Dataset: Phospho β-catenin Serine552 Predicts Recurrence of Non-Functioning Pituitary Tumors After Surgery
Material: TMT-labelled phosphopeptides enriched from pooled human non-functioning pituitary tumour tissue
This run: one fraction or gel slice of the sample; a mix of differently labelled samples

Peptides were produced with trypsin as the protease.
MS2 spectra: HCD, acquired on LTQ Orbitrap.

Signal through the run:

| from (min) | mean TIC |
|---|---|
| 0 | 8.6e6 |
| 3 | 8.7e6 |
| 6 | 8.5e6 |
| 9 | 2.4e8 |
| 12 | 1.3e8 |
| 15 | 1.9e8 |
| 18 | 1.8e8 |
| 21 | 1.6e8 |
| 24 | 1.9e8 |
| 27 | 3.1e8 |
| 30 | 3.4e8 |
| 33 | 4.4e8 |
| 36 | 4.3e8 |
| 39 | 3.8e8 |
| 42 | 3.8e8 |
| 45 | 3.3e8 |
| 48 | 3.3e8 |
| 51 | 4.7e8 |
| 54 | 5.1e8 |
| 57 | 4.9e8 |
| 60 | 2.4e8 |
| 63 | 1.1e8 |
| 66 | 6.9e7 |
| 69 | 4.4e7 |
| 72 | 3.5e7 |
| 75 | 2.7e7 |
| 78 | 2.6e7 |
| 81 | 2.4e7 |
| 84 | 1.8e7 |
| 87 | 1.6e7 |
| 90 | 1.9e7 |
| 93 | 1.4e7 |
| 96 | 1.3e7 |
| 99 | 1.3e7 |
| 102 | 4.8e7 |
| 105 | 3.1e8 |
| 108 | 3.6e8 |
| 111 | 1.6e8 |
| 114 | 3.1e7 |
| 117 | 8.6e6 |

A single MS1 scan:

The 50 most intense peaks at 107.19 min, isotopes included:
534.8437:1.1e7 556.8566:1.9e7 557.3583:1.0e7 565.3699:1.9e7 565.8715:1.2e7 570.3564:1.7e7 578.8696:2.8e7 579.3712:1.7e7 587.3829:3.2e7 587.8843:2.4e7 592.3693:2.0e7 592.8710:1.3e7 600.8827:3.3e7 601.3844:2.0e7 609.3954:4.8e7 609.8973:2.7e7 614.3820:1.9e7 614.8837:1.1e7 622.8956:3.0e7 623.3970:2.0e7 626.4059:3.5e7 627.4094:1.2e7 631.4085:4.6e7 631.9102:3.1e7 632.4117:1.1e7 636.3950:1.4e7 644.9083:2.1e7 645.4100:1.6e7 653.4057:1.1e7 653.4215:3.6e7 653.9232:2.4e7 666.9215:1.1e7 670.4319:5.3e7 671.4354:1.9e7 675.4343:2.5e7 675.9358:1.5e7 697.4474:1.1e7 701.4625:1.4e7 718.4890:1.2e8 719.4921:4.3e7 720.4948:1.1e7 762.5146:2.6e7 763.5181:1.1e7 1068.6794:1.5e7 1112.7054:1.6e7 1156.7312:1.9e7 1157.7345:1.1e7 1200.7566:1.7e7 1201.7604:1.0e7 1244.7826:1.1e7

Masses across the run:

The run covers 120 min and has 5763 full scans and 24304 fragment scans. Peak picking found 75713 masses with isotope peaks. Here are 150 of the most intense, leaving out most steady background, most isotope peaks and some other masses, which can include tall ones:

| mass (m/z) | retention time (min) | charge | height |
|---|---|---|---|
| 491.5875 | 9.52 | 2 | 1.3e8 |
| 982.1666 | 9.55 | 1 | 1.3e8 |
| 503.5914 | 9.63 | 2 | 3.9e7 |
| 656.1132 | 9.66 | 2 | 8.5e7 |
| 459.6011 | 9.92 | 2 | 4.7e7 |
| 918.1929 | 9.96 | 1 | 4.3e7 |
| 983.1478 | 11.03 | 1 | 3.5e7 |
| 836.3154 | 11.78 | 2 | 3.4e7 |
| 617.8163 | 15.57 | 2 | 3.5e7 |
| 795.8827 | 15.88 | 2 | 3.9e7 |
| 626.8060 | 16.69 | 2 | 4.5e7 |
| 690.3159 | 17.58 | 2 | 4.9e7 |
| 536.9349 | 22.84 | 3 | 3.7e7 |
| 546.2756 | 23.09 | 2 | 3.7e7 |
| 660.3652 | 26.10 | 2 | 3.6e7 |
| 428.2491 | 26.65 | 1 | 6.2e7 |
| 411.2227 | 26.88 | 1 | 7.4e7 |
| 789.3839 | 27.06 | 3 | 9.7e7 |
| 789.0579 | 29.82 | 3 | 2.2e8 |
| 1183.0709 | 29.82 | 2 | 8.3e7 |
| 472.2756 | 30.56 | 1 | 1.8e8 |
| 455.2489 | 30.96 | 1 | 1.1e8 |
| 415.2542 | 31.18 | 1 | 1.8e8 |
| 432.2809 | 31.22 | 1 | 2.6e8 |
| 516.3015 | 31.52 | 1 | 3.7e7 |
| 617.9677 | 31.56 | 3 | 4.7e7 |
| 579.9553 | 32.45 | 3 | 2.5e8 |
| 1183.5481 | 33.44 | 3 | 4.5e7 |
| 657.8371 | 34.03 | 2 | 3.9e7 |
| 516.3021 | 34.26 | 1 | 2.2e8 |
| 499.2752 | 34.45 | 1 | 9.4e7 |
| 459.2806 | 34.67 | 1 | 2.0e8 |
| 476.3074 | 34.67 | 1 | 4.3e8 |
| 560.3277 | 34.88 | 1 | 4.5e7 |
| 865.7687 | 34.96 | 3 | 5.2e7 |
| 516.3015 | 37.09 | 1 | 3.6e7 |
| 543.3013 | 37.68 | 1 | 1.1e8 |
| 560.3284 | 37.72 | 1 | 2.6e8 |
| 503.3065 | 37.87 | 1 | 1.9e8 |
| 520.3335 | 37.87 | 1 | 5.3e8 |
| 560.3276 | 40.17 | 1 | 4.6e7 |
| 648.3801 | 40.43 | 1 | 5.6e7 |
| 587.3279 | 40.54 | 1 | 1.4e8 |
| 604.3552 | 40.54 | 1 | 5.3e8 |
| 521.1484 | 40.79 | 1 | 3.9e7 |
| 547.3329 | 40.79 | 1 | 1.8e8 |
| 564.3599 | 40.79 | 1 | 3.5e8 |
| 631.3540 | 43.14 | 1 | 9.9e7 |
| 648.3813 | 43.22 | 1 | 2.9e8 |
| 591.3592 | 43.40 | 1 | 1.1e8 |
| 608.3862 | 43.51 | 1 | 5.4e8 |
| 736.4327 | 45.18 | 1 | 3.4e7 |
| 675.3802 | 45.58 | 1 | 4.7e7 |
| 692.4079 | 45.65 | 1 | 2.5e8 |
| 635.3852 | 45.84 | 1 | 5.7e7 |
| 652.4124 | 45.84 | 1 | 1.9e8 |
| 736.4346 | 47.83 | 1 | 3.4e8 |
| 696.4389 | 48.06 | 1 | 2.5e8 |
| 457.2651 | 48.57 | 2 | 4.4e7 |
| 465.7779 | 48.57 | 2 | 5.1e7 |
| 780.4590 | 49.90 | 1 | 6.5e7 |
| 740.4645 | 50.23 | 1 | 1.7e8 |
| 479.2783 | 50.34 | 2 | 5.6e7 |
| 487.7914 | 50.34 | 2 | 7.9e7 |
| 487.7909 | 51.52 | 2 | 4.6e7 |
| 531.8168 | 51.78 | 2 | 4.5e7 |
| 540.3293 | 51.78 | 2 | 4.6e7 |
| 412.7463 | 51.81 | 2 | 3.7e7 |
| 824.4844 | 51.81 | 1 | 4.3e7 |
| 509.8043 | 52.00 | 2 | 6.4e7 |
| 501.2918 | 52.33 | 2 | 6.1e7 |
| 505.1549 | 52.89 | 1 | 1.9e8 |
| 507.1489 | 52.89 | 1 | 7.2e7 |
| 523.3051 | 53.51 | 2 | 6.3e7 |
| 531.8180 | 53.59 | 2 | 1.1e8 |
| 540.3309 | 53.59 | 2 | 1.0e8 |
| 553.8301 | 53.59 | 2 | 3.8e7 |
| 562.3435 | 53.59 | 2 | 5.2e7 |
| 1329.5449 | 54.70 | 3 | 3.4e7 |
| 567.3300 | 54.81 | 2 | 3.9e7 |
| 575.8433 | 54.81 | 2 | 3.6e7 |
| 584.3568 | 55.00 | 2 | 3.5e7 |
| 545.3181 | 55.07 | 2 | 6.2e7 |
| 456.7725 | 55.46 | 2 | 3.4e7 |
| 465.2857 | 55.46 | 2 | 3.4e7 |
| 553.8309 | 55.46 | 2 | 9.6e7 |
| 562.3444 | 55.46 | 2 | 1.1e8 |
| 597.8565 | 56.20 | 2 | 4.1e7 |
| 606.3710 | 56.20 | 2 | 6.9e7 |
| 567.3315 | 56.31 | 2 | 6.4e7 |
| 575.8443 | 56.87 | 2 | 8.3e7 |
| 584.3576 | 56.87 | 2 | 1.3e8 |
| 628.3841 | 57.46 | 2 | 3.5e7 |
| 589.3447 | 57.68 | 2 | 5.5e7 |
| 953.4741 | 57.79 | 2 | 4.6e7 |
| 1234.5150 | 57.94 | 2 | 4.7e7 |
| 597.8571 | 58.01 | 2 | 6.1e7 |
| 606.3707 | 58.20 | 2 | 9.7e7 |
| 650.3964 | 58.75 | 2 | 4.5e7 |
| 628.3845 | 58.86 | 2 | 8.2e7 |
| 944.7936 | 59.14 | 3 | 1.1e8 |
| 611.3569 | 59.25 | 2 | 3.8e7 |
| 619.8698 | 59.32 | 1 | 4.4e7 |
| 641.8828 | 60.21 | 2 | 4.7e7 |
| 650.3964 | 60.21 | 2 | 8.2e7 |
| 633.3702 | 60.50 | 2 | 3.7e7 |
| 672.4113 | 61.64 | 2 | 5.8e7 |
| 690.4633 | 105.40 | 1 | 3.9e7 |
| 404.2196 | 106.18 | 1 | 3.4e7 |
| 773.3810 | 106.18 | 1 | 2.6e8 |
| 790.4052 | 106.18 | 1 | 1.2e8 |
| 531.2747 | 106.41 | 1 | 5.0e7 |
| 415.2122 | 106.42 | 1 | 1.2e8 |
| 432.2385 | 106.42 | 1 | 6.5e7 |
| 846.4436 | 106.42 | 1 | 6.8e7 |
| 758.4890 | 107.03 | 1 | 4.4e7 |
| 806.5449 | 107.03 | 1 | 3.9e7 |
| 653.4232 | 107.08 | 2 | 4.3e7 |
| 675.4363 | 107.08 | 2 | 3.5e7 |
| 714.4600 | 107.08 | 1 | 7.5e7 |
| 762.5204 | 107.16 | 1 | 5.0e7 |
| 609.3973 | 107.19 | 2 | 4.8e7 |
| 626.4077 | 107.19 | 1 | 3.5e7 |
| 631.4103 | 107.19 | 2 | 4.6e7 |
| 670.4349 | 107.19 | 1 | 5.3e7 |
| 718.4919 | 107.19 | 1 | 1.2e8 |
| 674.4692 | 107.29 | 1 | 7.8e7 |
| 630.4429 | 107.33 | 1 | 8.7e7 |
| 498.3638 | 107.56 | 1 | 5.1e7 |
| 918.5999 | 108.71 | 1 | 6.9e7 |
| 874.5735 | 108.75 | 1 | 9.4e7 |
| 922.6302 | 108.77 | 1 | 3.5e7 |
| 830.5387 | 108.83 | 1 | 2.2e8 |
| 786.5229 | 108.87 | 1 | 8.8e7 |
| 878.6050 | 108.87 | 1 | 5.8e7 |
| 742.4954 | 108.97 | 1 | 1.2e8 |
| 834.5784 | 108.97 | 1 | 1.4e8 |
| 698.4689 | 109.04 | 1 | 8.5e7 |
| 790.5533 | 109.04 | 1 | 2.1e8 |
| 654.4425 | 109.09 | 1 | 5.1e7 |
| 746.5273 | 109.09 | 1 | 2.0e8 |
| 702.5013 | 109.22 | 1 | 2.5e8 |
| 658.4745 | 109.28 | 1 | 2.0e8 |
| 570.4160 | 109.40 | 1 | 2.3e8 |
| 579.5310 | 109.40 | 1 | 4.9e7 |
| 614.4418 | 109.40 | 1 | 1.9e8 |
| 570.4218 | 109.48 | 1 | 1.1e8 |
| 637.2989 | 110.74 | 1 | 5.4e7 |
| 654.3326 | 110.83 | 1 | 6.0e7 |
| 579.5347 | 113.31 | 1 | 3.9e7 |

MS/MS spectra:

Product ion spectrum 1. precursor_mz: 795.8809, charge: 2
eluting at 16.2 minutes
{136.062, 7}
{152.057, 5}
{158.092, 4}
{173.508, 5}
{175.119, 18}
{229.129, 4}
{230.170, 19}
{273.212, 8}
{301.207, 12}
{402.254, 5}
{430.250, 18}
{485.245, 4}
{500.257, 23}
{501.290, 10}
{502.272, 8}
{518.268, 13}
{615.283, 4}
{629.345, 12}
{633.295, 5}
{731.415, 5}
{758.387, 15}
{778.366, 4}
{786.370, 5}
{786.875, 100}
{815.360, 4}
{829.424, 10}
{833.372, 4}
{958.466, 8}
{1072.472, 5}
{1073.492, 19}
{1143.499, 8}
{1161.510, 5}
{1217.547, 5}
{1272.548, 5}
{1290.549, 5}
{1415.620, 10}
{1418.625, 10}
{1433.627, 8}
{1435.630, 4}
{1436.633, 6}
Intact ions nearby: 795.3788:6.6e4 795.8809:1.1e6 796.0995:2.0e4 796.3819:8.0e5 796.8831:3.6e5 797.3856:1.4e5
Match: [+229.1629]-EAAQAIFAS[+79.9663]M[+15.9949]AR
Match confidence: 85%
Alternatives: [+229.1629]-AEAQAIFAS[+79.9663]M[+15.9949]AR (prob. 5%)
Identified fragments (best match):
| m/z | ion |
|---|---|
| 158.09 | y1-NH3 |
| 175.12 | y1 |
| 229.13 | y2-NH3 |
| 230.17 | whole tag |
| 402.25 | a2 |
| 430.25 | b2 |
| 501.29 | b3 |
| 629.35 | b4 |
| 786.88 | precursor-H2O++ |
| 1072.47 | y9-H2O |
| 1143.50 | y10-H2O |
| 1161.51 | y10 |

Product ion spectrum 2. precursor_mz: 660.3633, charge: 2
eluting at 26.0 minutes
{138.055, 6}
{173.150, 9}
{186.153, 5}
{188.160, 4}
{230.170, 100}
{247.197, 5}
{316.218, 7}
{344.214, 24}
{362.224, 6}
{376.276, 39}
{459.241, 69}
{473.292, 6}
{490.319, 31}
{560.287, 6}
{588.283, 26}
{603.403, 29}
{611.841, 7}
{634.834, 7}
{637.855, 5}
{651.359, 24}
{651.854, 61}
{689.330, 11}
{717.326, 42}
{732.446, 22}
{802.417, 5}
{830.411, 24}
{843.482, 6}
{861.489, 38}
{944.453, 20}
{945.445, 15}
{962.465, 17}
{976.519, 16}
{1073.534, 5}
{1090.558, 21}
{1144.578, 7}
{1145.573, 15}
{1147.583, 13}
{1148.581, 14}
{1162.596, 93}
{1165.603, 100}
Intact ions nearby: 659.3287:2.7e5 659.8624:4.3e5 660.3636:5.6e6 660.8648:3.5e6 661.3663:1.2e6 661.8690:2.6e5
Match: [+229.1629]-NDEELNK[+229.1629]
Match confidence: 99%
Alternatives: none found
Identified fragments:
| m/z | ion |
|---|---|
| 230.17 | whole tag |
| 316.22 | a1 |
| 344.21 | b1 |
| 376.28 | y1 |
| 459.24 | b2 |
| 473.29 | y2-NH3 |
| 490.32 | y2 |
| 560.29 | a3 |
| 588.28 | b3 |
| 603.40 | y3 |
| 651.36 | precursor-H2O++ |
| 651.85 | precursor-NH3++ |
| 689.33 | a4 |
| 717.33 | b4 |
| 732.45 | y4 |
| 802.42 | a5 |
| 830.41 | b5 |
| 843.48 | y5-H2O |
| 861.49 | y5 |
| 944.45 | b6 |
| 976.52 | y6 |

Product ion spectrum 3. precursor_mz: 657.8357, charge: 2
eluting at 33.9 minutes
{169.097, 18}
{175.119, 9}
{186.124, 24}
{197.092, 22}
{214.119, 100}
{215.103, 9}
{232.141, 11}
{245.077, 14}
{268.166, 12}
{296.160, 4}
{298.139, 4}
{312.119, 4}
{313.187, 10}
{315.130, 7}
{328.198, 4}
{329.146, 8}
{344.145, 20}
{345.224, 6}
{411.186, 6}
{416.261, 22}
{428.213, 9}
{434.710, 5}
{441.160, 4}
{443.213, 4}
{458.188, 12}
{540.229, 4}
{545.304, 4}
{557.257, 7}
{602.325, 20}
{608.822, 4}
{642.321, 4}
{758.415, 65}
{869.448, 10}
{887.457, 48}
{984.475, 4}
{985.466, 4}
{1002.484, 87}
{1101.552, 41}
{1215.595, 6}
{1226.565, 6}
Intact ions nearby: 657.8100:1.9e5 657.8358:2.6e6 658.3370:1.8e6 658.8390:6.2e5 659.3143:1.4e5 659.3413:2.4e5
Match: VNVDEVGGEALGR
Match confidence: 99%
Alternatives: none found
Identified fragments:
| m/z | ion |
|---|---|
| 175.12 | y1 |
| 186.12 | a2 |
| 197.09 | b2-NH3 |
| 214.12 | b2 |
| 215.10 | int VD |
| 232.14 | y2 |
| 245.08 | int DE |
| 296.16 | b3-NH3 |
| 313.19 | b3 |
| 315.13 | int GGEA |
| 328.20 | y3-NH3 |
| 329.15 | int NVD |
| 344.15 | int VDE |
| 345.22 | y3 |
| 411.19 | b4-NH3 |
| 416.26 | y4 |
| 428.21 | b4 |
| 443.21 | int VDEV |
| 458.19 | int NVDE |
| 540.23 | b5-NH3 |
| 545.30 | y5 |
| 557.26 | b5 |
| 602.33 | y6 |
| 642.32 | y7-NH3 |
| 758.42 | y8 |
| 869.45 | y9-H2O |
| 887.46 | y9 |
| 984.48 | y10-H2O |
| 985.47 | y10-NH3 |
| 1002.48 | y10 |
| 1101.55 | y11 |
| 1215.60 | y12 |

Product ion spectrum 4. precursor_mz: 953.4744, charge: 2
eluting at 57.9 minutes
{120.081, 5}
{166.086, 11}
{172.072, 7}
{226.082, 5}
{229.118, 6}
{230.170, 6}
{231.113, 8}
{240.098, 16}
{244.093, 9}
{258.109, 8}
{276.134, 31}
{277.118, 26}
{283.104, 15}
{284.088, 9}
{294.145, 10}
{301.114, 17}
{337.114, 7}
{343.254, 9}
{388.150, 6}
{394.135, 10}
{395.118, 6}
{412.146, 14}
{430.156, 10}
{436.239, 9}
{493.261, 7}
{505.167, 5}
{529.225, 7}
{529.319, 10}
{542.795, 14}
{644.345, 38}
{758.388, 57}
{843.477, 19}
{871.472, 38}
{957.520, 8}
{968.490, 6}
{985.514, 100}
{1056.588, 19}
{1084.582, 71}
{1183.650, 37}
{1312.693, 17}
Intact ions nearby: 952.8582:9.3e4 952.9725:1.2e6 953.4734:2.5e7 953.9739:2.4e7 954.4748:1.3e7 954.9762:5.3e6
Match: [+229.1629]-LGEDNINVVEGNEQF
Match confidence: 99%
Alternatives: none found
Identified fragments:
| m/z | ion |
|---|---|
| 120.08 | imm F |
| 166.09 | y1 |
| 172.07 | int GN |
| 226.08 | int NE-H2O |
| 229.12 | int VE |
| 230.17 | whole tag |
| 240.10 | int EQ-H2O |
| 244.09 | int NE |
| 258.11 | int EQ |
| 276.13 | y2-H2O |
| 277.12 | y2-NH3 |
| 283.10 | int EGN-H2O |
| 294.15 | y2 |
| 301.11 | int EGN |
| 343.25 | b1 |
| 430.16 | int EGNE |
| 529.32 | b3 |
| 644.35 | b4 |
| 758.39 | b5 |
| 843.48 | a6 |
| 871.47 | b6 |
| 957.52 | a7 |
| 968.49 | b7-NH3 |
| 985.51 | b7 |
| 1056.59 | a8 |
| 1084.58 | b8 |
| 1183.65 | b9 |
| 1312.69 | b10 |

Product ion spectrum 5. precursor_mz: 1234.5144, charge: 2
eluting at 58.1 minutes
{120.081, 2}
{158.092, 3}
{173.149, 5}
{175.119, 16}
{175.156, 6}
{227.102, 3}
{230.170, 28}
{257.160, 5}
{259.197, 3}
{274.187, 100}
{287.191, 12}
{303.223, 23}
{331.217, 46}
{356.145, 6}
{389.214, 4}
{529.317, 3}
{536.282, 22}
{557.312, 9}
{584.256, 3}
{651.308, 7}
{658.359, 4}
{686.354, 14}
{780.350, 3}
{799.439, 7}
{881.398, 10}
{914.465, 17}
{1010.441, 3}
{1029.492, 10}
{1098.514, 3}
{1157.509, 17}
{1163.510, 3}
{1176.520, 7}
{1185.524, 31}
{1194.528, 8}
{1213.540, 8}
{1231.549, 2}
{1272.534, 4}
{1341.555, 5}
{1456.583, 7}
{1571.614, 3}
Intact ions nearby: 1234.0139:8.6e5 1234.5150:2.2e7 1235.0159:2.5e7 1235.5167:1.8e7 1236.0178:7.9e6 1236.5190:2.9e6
Match: [+229.1629]-TPEELDDS[+79.9663]DFETEDFDVR
Match confidence: 99%
Alternatives: none found
Identified fragments:
| m/z | ion |
|---|---|
| 120.08 | imm F |
| 158.09 | y1-NH3 |
| 175.12 | y1 |
| 227.10 | int PE |
| 230.17 | whole tag |
| 257.16 | y2-NH3 |
| 274.19 | y2 |
| 303.22 | a1 |
| 331.22 | b1 |
| 356.15 | int PEE |
| 389.21 | y3 |
| 529.32 | a3 |
| 536.28 | y4 |
| 557.31 | b3 |
| 584.26 | int PEELD |
| 651.31 | y5 |
| 658.36 | a4 |
| 686.35 | b4 |
| 780.35 | y6 |
| 799.44 | b5 |
| 881.40 | y7 |
| 914.47 | b6 |
| 1010.44 | y8 |
| 1029.49 | b7 |
| 1098.51 | b8-H3PO4 |
| 1157.51 | y9 |
| 1185.52 | precursor-H3PO4++ |
| 1213.54 | b9-H3PO4 |
| 1272.53 | y10 |
| 1341.56 | y11-H3PO4 |
| 1456.58 | y12-H3PO4 |
| 1571.61 | y13-H3PO4 |

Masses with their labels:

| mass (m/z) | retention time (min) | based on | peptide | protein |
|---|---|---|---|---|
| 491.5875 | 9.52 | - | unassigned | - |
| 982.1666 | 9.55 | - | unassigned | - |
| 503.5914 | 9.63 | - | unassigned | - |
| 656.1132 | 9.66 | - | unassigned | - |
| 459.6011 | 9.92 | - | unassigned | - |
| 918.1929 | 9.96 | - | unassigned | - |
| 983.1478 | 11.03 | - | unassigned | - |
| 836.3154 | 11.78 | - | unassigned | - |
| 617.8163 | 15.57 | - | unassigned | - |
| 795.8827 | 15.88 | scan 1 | [+229.1629]-EAAQAIFAS[+79.9663]M[+15.9949]AR | VANGL2 |
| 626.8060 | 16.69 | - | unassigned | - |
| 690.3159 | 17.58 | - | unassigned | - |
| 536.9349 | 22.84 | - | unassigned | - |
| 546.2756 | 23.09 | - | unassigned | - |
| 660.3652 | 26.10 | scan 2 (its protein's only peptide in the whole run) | [+229.1629]-NDEELNK[+229.1629] | H2AX (or a close relative) (rests on one peptide) |
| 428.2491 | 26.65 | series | probably an ethoxylated polymer, in a series 44.026 Da apart in neutral mass | - |
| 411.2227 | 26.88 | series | probably an ethoxylated polymer, in a series 44.026 Da apart in neutral mass | - |
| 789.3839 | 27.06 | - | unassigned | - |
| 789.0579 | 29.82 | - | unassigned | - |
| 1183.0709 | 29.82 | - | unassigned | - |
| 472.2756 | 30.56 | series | probably an ethoxylated polymer, in a series 44.026 Da apart in neutral mass | - |
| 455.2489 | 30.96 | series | probably an ethoxylated polymer, in a series 44.026 Da apart in neutral mass | - |
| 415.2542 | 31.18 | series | probably an ethoxylated polymer, in a series 44.026 Da apart in neutral mass | - |
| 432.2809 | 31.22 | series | probably an ethoxylated polymer, in a series 44.026 Da apart in neutral mass | - |
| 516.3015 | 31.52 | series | probably an ethoxylated polymer, in a series 44.026 Da apart in neutral mass | - |
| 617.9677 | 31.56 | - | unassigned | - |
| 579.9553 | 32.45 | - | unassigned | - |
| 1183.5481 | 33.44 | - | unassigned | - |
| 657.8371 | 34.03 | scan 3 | VNVDEVGGEALGR | HBB (or a close relative) |
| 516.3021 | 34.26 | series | probably an ethoxylated polymer, in a series 44.026 Da apart in neutral mass | - |
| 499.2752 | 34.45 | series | probably an ethoxylated polymer, in a series 44.026 Da apart in neutral mass | - |
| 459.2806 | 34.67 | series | probably an ethoxylated polymer, in a series 44.026 Da apart in neutral mass | - |
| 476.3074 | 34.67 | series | probably an ethoxylated polymer, in a series 44.026 Da apart in neutral mass | - |
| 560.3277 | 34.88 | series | probably an ethoxylated polymer, in a series 44.026 Da apart in neutral mass | - |
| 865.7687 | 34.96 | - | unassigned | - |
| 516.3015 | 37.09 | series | probably an ethoxylated polymer, in a series 44.026 Da apart in neutral mass | - |
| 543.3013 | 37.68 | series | probably an ethoxylated polymer, in a series 44.026 Da apart in neutral mass | - |
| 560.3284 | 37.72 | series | probably an ethoxylated polymer, in a series 44.026 Da apart in neutral mass | - |
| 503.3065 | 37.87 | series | probably an ethoxylated polymer, in a series 44.026 Da apart in neutral mass | - |
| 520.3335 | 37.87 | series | probably an ethoxylated polymer, in a series 44.026 Da apart in neutral mass | - |
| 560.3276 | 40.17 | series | probably an ethoxylated polymer, in a series 44.026 Da apart in neutral mass | - |
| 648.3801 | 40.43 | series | probably an ethoxylated polymer, in a series 44.026 Da apart in neutral mass | - |
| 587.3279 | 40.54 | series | probably an ethoxylated polymer, in a series 44.026 Da apart in neutral mass | - |
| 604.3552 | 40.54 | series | probably an ethoxylated polymer, in a series 44.026 Da apart in neutral mass | - |
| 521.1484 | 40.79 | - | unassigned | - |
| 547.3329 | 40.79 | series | probably an ethoxylated polymer, in a series 44.026 Da apart in neutral mass | - |
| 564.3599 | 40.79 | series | probably an ethoxylated polymer, in a series 44.026 Da apart in neutral mass | - |
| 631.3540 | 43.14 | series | probably an ethoxylated polymer, in a series 44.026 Da apart in neutral mass | - |
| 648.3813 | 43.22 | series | probably an ethoxylated polymer, in a series 44.026 Da apart in neutral mass | - |
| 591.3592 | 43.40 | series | probably an ethoxylated polymer, in a series 44.026 Da apart in neutral mass | - |
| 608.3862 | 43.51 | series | probably an ethoxylated polymer, in a series 44.026 Da apart in neutral mass | - |
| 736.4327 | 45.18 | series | probably an ethoxylated polymer, in a series 44.026 Da apart in neutral mass | - |
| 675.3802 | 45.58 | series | probably an ethoxylated polymer, in a series 44.026 Da apart in neutral mass | - |
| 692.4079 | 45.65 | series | probably an ethoxylated polymer, in a series 44.026 Da apart in neutral mass | - |
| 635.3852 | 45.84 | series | probably an ethoxylated polymer, in a series 44.026 Da apart in neutral mass | - |
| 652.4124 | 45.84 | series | probably an ethoxylated polymer, in a series 44.026 Da apart in neutral mass | - |
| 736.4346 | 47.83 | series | probably an ethoxylated polymer, in a series 44.026 Da apart in neutral mass | - |
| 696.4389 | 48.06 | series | probably an ethoxylated polymer, in a series 44.026 Da apart in neutral mass | - |
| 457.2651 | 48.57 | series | probably an ethoxylated polymer, in a series 44.026 Da apart in neutral mass | - |
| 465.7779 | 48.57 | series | probably an ethoxylated polymer, in a series 44.026 Da apart in neutral mass | - |
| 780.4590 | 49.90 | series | probably an ethoxylated polymer, in a series 44.026 Da apart in neutral mass | - |
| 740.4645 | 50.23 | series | probably an ethoxylated polymer, in a series 44.026 Da apart in neutral mass | - |
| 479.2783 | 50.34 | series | probably an ethoxylated polymer, in a series 44.026 Da apart in neutral mass | - |
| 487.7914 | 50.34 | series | probably an ethoxylated polymer, in a series 44.026 Da apart in neutral mass | - |
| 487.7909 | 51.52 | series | probably an ethoxylated polymer, in a series 44.026 Da apart in neutral mass | - |
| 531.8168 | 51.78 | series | probably an ethoxylated polymer, in a series 44.026 Da apart in neutral mass | - |
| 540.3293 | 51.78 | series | probably an ethoxylated polymer, in a series 44.026 Da apart in neutral mass | - |
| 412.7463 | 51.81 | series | probably an ethoxylated polymer, in a series 44.026 Da apart in neutral mass | - |
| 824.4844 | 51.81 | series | probably an ethoxylated polymer, in a series 44.026 Da apart in neutral mass | - |
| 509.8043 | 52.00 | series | probably an ethoxylated polymer, in a series 44.026 Da apart in neutral mass | - |
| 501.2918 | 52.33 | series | probably an ethoxylated polymer, in a series 44.026 Da apart in neutral mass | - |
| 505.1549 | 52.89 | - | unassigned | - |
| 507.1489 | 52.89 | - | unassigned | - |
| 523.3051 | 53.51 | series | probably an ethoxylated polymer, in a series 44.026 Da apart in neutral mass | - |
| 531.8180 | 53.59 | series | probably an ethoxylated polymer, in a series 44.026 Da apart in neutral mass | - |
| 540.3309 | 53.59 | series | probably an ethoxylated polymer, in a series 44.026 Da apart in neutral mass | - |
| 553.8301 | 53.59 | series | probably an ethoxylated polymer, in a series 44.026 Da apart in neutral mass | - |
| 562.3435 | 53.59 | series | probably an ethoxylated polymer, in a series 44.026 Da apart in neutral mass | - |
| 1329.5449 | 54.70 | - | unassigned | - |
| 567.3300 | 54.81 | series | probably an ethoxylated polymer, in a series 44.026 Da apart in neutral mass | - |
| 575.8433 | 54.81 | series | probably an ethoxylated polymer, in a series 44.026 Da apart in neutral mass | - |
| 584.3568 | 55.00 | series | probably an ethoxylated polymer, in a series 44.026 Da apart in neutral mass | - |
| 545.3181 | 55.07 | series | probably an ethoxylated polymer, in a series 44.026 Da apart in neutral mass | - |
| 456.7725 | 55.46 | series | probably an ethoxylated polymer, in a series 44.026 Da apart in neutral mass | - |
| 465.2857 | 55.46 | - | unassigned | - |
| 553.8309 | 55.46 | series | probably an ethoxylated polymer, in a series 44.026 Da apart in neutral mass | - |
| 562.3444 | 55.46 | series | probably an ethoxylated polymer, in a series 44.026 Da apart in neutral mass | - |
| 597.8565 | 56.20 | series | probably an ethoxylated polymer, in a series 44.026 Da apart in neutral mass | - |
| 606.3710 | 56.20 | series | probably an ethoxylated polymer, in a series 44.026 Da apart in neutral mass | - |
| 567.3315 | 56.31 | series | probably an ethoxylated polymer, in a series 44.026 Da apart in neutral mass | - |
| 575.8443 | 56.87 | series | probably an ethoxylated polymer, in a series 44.026 Da apart in neutral mass | - |
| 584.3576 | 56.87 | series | probably an ethoxylated polymer, in a series 44.026 Da apart in neutral mass | - |
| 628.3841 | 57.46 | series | probably an ethoxylated polymer, in a series 44.026 Da apart in neutral mass | - |
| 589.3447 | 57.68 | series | probably an ethoxylated polymer, in a series 44.026 Da apart in neutral mass | - |
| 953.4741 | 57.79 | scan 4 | [+229.1629]-LGEDNINVVEGNEQF | PRSS1 of Bos taurus, a contaminant |
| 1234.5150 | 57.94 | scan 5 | [+229.1629]-TPEELDDS[+79.9663]DFETEDFDVR | CTNNA1 |
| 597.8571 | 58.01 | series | probably an ethoxylated polymer, in a series 44.026 Da apart in neutral mass | - |
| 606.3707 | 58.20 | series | probably an ethoxylated polymer, in a series 44.026 Da apart in neutral mass | - |
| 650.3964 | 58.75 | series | probably an ethoxylated polymer, in a series 44.026 Da apart in neutral mass | - |
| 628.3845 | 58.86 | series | probably an ethoxylated polymer, in a series 44.026 Da apart in neutral mass | - |
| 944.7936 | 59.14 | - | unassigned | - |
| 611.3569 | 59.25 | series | probably an ethoxylated polymer, in a series 44.026 Da apart in neutral mass | - |
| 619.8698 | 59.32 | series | probably an ethoxylated polymer, in a series 44.026 Da apart in neutral mass | - |
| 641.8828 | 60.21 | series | probably an ethoxylated polymer, in a series 44.026 Da apart in neutral mass | - |
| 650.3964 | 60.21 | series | probably an ethoxylated polymer, in a series 44.026 Da apart in neutral mass | - |
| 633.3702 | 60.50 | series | probably an ethoxylated polymer, in a series 44.026 Da apart in neutral mass | - |
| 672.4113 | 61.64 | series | probably an ethoxylated polymer, in a series 44.026 Da apart in neutral mass | - |
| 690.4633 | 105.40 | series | probably an ethoxylated polymer, in a series 44.026 Da apart in neutral mass | - |
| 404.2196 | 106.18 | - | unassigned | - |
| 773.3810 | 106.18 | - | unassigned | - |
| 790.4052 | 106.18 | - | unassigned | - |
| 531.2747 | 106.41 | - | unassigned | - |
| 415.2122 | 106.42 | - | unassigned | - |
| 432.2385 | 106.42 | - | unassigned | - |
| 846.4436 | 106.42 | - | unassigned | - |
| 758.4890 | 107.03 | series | probably an ethoxylated polymer, in a series 44.026 Da apart in neutral mass | - |
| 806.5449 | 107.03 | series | probably an ethoxylated polymer, in a series 44.026 Da apart in neutral mass | - |
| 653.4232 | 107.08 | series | probably an ethoxylated polymer, in a series 44.026 Da apart in neutral mass | - |
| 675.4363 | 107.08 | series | probably an ethoxylated polymer, in a series 44.026 Da apart in neutral mass | - |
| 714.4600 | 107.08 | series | probably an ethoxylated polymer, in a series 44.026 Da apart in neutral mass | - |
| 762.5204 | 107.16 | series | probably an ethoxylated polymer, in a series 44.026 Da apart in neutral mass | - |
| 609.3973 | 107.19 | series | probably an ethoxylated polymer, in a series 44.026 Da apart in neutral mass | - |
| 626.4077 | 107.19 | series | probably an ethoxylated polymer, in a series 44.026 Da apart in neutral mass | - |
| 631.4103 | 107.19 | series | probably an ethoxylated polymer, in a series 44.026 Da apart in neutral mass | - |
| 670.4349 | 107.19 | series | probably an ethoxylated polymer, in a series 44.026 Da apart in neutral mass | - |
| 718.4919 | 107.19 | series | probably an ethoxylated polymer, in a series 44.026 Da apart in neutral mass | - |
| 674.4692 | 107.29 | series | probably an ethoxylated polymer, in a series 44.026 Da apart in neutral mass | - |
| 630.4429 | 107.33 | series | probably an ethoxylated polymer, in a series 44.026 Da apart in neutral mass | - |
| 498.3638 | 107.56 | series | probably an ethoxylated polymer, in a series 44.026 Da apart in neutral mass | - |
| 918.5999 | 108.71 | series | probably an ethoxylated polymer, in a series 44.026 Da apart in neutral mass | - |
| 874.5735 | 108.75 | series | probably an ethoxylated polymer, in a series 44.026 Da apart in neutral mass | - |
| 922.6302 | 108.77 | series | probably an ethoxylated polymer, in a series 44.026 Da apart in neutral mass | - |
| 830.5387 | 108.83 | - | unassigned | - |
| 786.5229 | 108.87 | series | probably an ethoxylated polymer, in a series 44.026 Da apart in neutral mass | - |
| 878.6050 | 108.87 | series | probably an ethoxylated polymer, in a series 44.026 Da apart in neutral mass | - |
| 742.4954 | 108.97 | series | probably an ethoxylated polymer, in a series 44.026 Da apart in neutral mass | - |
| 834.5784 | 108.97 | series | probably an ethoxylated polymer, in a series 44.026 Da apart in neutral mass | - |
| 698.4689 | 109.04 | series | probably an ethoxylated polymer, in a series 44.026 Da apart in neutral mass | - |
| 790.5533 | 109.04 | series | probably an ethoxylated polymer, in a series 44.026 Da apart in neutral mass | - |
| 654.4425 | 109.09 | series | probably an ethoxylated polymer, in a series 44.026 Da apart in neutral mass | - |
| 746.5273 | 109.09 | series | probably an ethoxylated polymer, in a series 44.026 Da apart in neutral mass | - |
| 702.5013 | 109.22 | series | probably an ethoxylated polymer, in a series 44.026 Da apart in neutral mass | - |
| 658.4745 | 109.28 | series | probably an ethoxylated polymer, in a series 44.026 Da apart in neutral mass | - |
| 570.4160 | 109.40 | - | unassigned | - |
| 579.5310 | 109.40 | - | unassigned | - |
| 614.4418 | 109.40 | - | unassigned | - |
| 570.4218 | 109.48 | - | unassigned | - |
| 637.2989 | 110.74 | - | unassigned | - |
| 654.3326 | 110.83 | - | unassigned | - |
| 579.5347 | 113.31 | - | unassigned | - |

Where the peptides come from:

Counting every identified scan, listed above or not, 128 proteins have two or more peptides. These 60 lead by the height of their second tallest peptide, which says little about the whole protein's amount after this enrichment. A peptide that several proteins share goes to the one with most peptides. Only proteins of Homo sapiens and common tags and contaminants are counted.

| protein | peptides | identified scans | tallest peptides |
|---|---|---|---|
| Secretogranin-1 (CHGB, P05060) | 24 | 46 | 2.2e7 1.6e7 3.8e6 |
| Chromogranin-A (CHGA, P10645) | 18 | 28 | 1.0e7 8.4e6 4.9e6 |
| Fibrinogen beta chain (FGB, P02675) | 4 | 10 | 3.3e7 6.2e6 9.0e5 |
| Calnexin (CANX, P27824) | 4 | 10 | 8.9e7 4.8e6 4.5e5 |
| Immunoglobulin superfamily member 1 (IGSF1, Q8N6C5) | 6 | 17 | 1.7e7 4.0e6 1.0e6 |
| Membrane-associated progesterone receptor component 1 (PGRMC1, O00264) | 3 | 16 | 3.3e7 3.8e6 6.4e5 |
| Transcription elongation factor A protein-like 3 (TCEAL3, Q969E4) | 2 | 4 | 1.3e7 3.7e6 |
| Serine/arginine repetitive matrix protein 2 (SRRM2, Q9UQ35) | 19 | 30 | 3.3e6 3.2e6 2.4e6 |
| Serine protease 1 (PRSS1, P00760, Bos taurus), a common contaminant | 7 | 10 | 4.6e7 3.0e6 1.7e6 |
| 14-3-3 protein zeta/delta (YWHAZ, P63104) | 3 | 8 | 2.2e7 3.0e6 1.1e6 |
| ATP-binding cassette sub-family F member 1 (ABCF1, Q8NE71) | 4 | 6 | 3.2e6 3.0e6 4.9e5 |
| Serine/arginine repetitive matrix protein 1 (SRRM1, Q8IYB3) | 11 | 25 | 1.7e7 2.8e6 1.6e6 |
| Prelamin-A/C (LMNA, P02545) | 5 | 9 | 6.2e6 2.7e6 2.1e5 |
| Large ribosomal subunit protein P2 (RPLP2, P05387) (or a close relative) | 5 | 21 | 7.9e6 2.6e6 1.2e6 |
| Heat shock protein HSP 90-alpha (HSP90AA1, P07900) | 6 | 19 | 2.1e7 2.6e6 1.6e6 |
| Bcl-2-associated transcription factor 1 (BCLAF1, Q9NYF8) | 2 | 4 | 4.7e6 2.4e6 |
| Non-histone chromosomal protein HMG-17 (HMGN2, P05204) | 3 | 8 | 3.3e6 2.0e6 4.5e5 |
| Apoptotic chromatin condensation inducer in the nucleus (ACIN1, Q9UKV3) | 3 | 6 | 4.3e6 2.0e6 0 |
| Cytoplasmic dynein 1 intermediate chain 1 (DYNC1I1, O14576) | 3 | 3 | 1.3e7 1.9e6 7.3e5 |
| Microtubule-associated protein 1B (MAP1B, P46821) | 8 | 16 | 1.8e7 1.8e6 7.8e5 |
| Isoform 2 of Retrotransposon-derived protein PEG10 (PEG10, Q86TG7-2) (or a close relative) | 2 | 2 | 2.2e6 1.8e6 |
| ProSAAS (PCSK1N, Q9UHG2) | 6 | 12 | 2.5e7 1.7e6 1.5e6 |
| Heterogeneous nuclear ribonucleoproteins C1/C2 (HNRNPC, P07910) | 10 | 20 | 3.9e6 1.5e6 1.3e6 |
| Microtubule-associated protein 1A (MAP1A, P78559) | 4 | 12 | 3.9e6 1.5e6 7.7e5 |
| Heat shock 70 kDa protein 4 (HSPA4, P34932) | 5 | 13 | 1.9e6 1.4e6 6.1e5 |
| TP53-binding protein 1 (TP53BP1, Q12888) | 4 | 5 | 1.9e6 1.4e6 6.7e5 |
| 14-3-3 protein beta/alpha (YWHAB, P31946) | 3 | 4 | 5.9e6 1.4e6 3.8e5 |
| Isoform 2 of Zinc finger Ran-binding domain-containing protein 2 (ZRANB2, O95218-2) | 2 | 3 | 2.7e6 1.3e6 |
| Hemoglobin subunit beta (HBB, P68871) | 2 | 2 | 3.9e7 1.2e6 |
| Immunoglobulin kappa constant (IGKC, P01834) (or a close relative) | 4 | 8 | 1.1e7 1.1e6 6.2e5 |
| Protein kinase C alpha type (PRKCA, P17252) | 6 | 7 | 1.9e6 1.1e6 1.0e6 |
| Cytoplasmic dynein 1 heavy chain 1 (DYNC1H1, Q14204) | 2 | 3 | 1.7e7 1.1e6 |
| Pro-opiomelanocortin (POMC, P01189) | 4 | 7 | 1.1e7 9.7e5 4.1e5 |
| Clathrin heavy chain 1 (CLTC, Q00610) | 2 | 2 | 3.3e6 9.3e5 |
| Transitional endoplasmic reticulum ATPase (VCP, P55072) | 3 | 6 | 1.8e6 9.0e5 8.5e5 |
| Vang-like protein 2 (VANGL2, Q9ULK5) | 2 | 4 | 3.9e7 8.8e5 |
| ATP-dependent RNA helicase DDX39A (DDX39A, O00148) | 2 | 5 | 9.6e5 8.7e5 |
| Collagen alpha-1(VI) chain (COL6A1, P12109) | 3 | 3 | 3.7e6 8.7e5 5.6e5 |
| Alpha-2-HS-glycoprotein (AHSG, P02765) | 2 | 5 | 4.1e6 8.2e5 |
| Laminin subunit gamma-1 (LAMC1, P11047) | 2 | 3 | 7.2e6 7.6e5 |
| Arginine/serine-rich coiled-coil protein 2 (RSRC2, Q7L4I2) | 3 | 3 | 4.0e6 7.3e5 0 |
| Fibrinogen alpha chain (FGA, P02671) | 5 | 7 | 1.1e6 7.0e5 4.9e5 |
| Protein PML (PML, P29590) | 3 | 5 | 1.8e6 7.0e5 0 |
| Prothymosin alpha (PTMA, P06454) | 3 | 4 | 7.8e5 6.8e5 3.0e5 |
| Serine/arginine-rich splicing factor 7 (SRSF7, Q16629) | 3 | 3 | 3.8e6 6.8e5 0 |
| 14-3-3 protein theta (YWHAQ, P27348) | 2 | 5 | 6.0e6 6.2e5 |
| Hepatoma-derived growth factor (HDGF, P51858) | 2 | 4 | 1.1e6 6.2e5 |
| Albumin (ALB, P02768) | 6 | 9 | 9.1e6 6.1e5 3.4e5 |
| Vimentin (VIM, P08670) | 4 | 4 | 1.3e6 5.5e5 3.0e5 |
| Neuroblast differentiation-associated protein AHNAK (AHNAK, Q09666) | 3 | 3 | 6.4e5 5.1e5 1.4e5 |
| Secretogranin-3 (SCG3, Q8WXD2) | 2 | 3 | 3.3e6 5.1e5 |
| Neuroendocrine protein 7B2 (SCG5, P05408) | 3 | 6 | 1.2e6 4.9e5 0 |
| Tubulin beta-4B chain (TUBB4B, P68371) | 4 | 4 | 1.8e6 4.8e5 2.4e5 |
| Far upstream element-binding protein 2 (KHSRP, Q92945) | 3 | 4 | 5.1e5 4.5e5 2.6e5 |
| Lupus La protein (SSB, P05455) | 2 | 2 | 1.5e6 4.5e5 |
| Transcription intermediary factor 1-beta (TRIM28, Q13263) | 2 | 3 | 4.0e6 4.4e5 |
| Dematin (DMTN, Q08495) | 3 | 6 | 8.6e5 4.1e5 0 |
| Sodium/potassium-transporting ATPase subunit alpha-1 (ATP1A1, P05023) (or a close relative) | 2 | 3 | 5.3e5 4.1e5 |
| Actin, cytoplasmic 2 (ACTG1, P63261) (or a close relative) | 2 | 5 | 4.1e6 3.9e5 |
| Serine/threonine-protein kinase PRP4 homolog (PRP4K, Q13523) | 3 | 8 | 9.2e5 3.8e5 0 |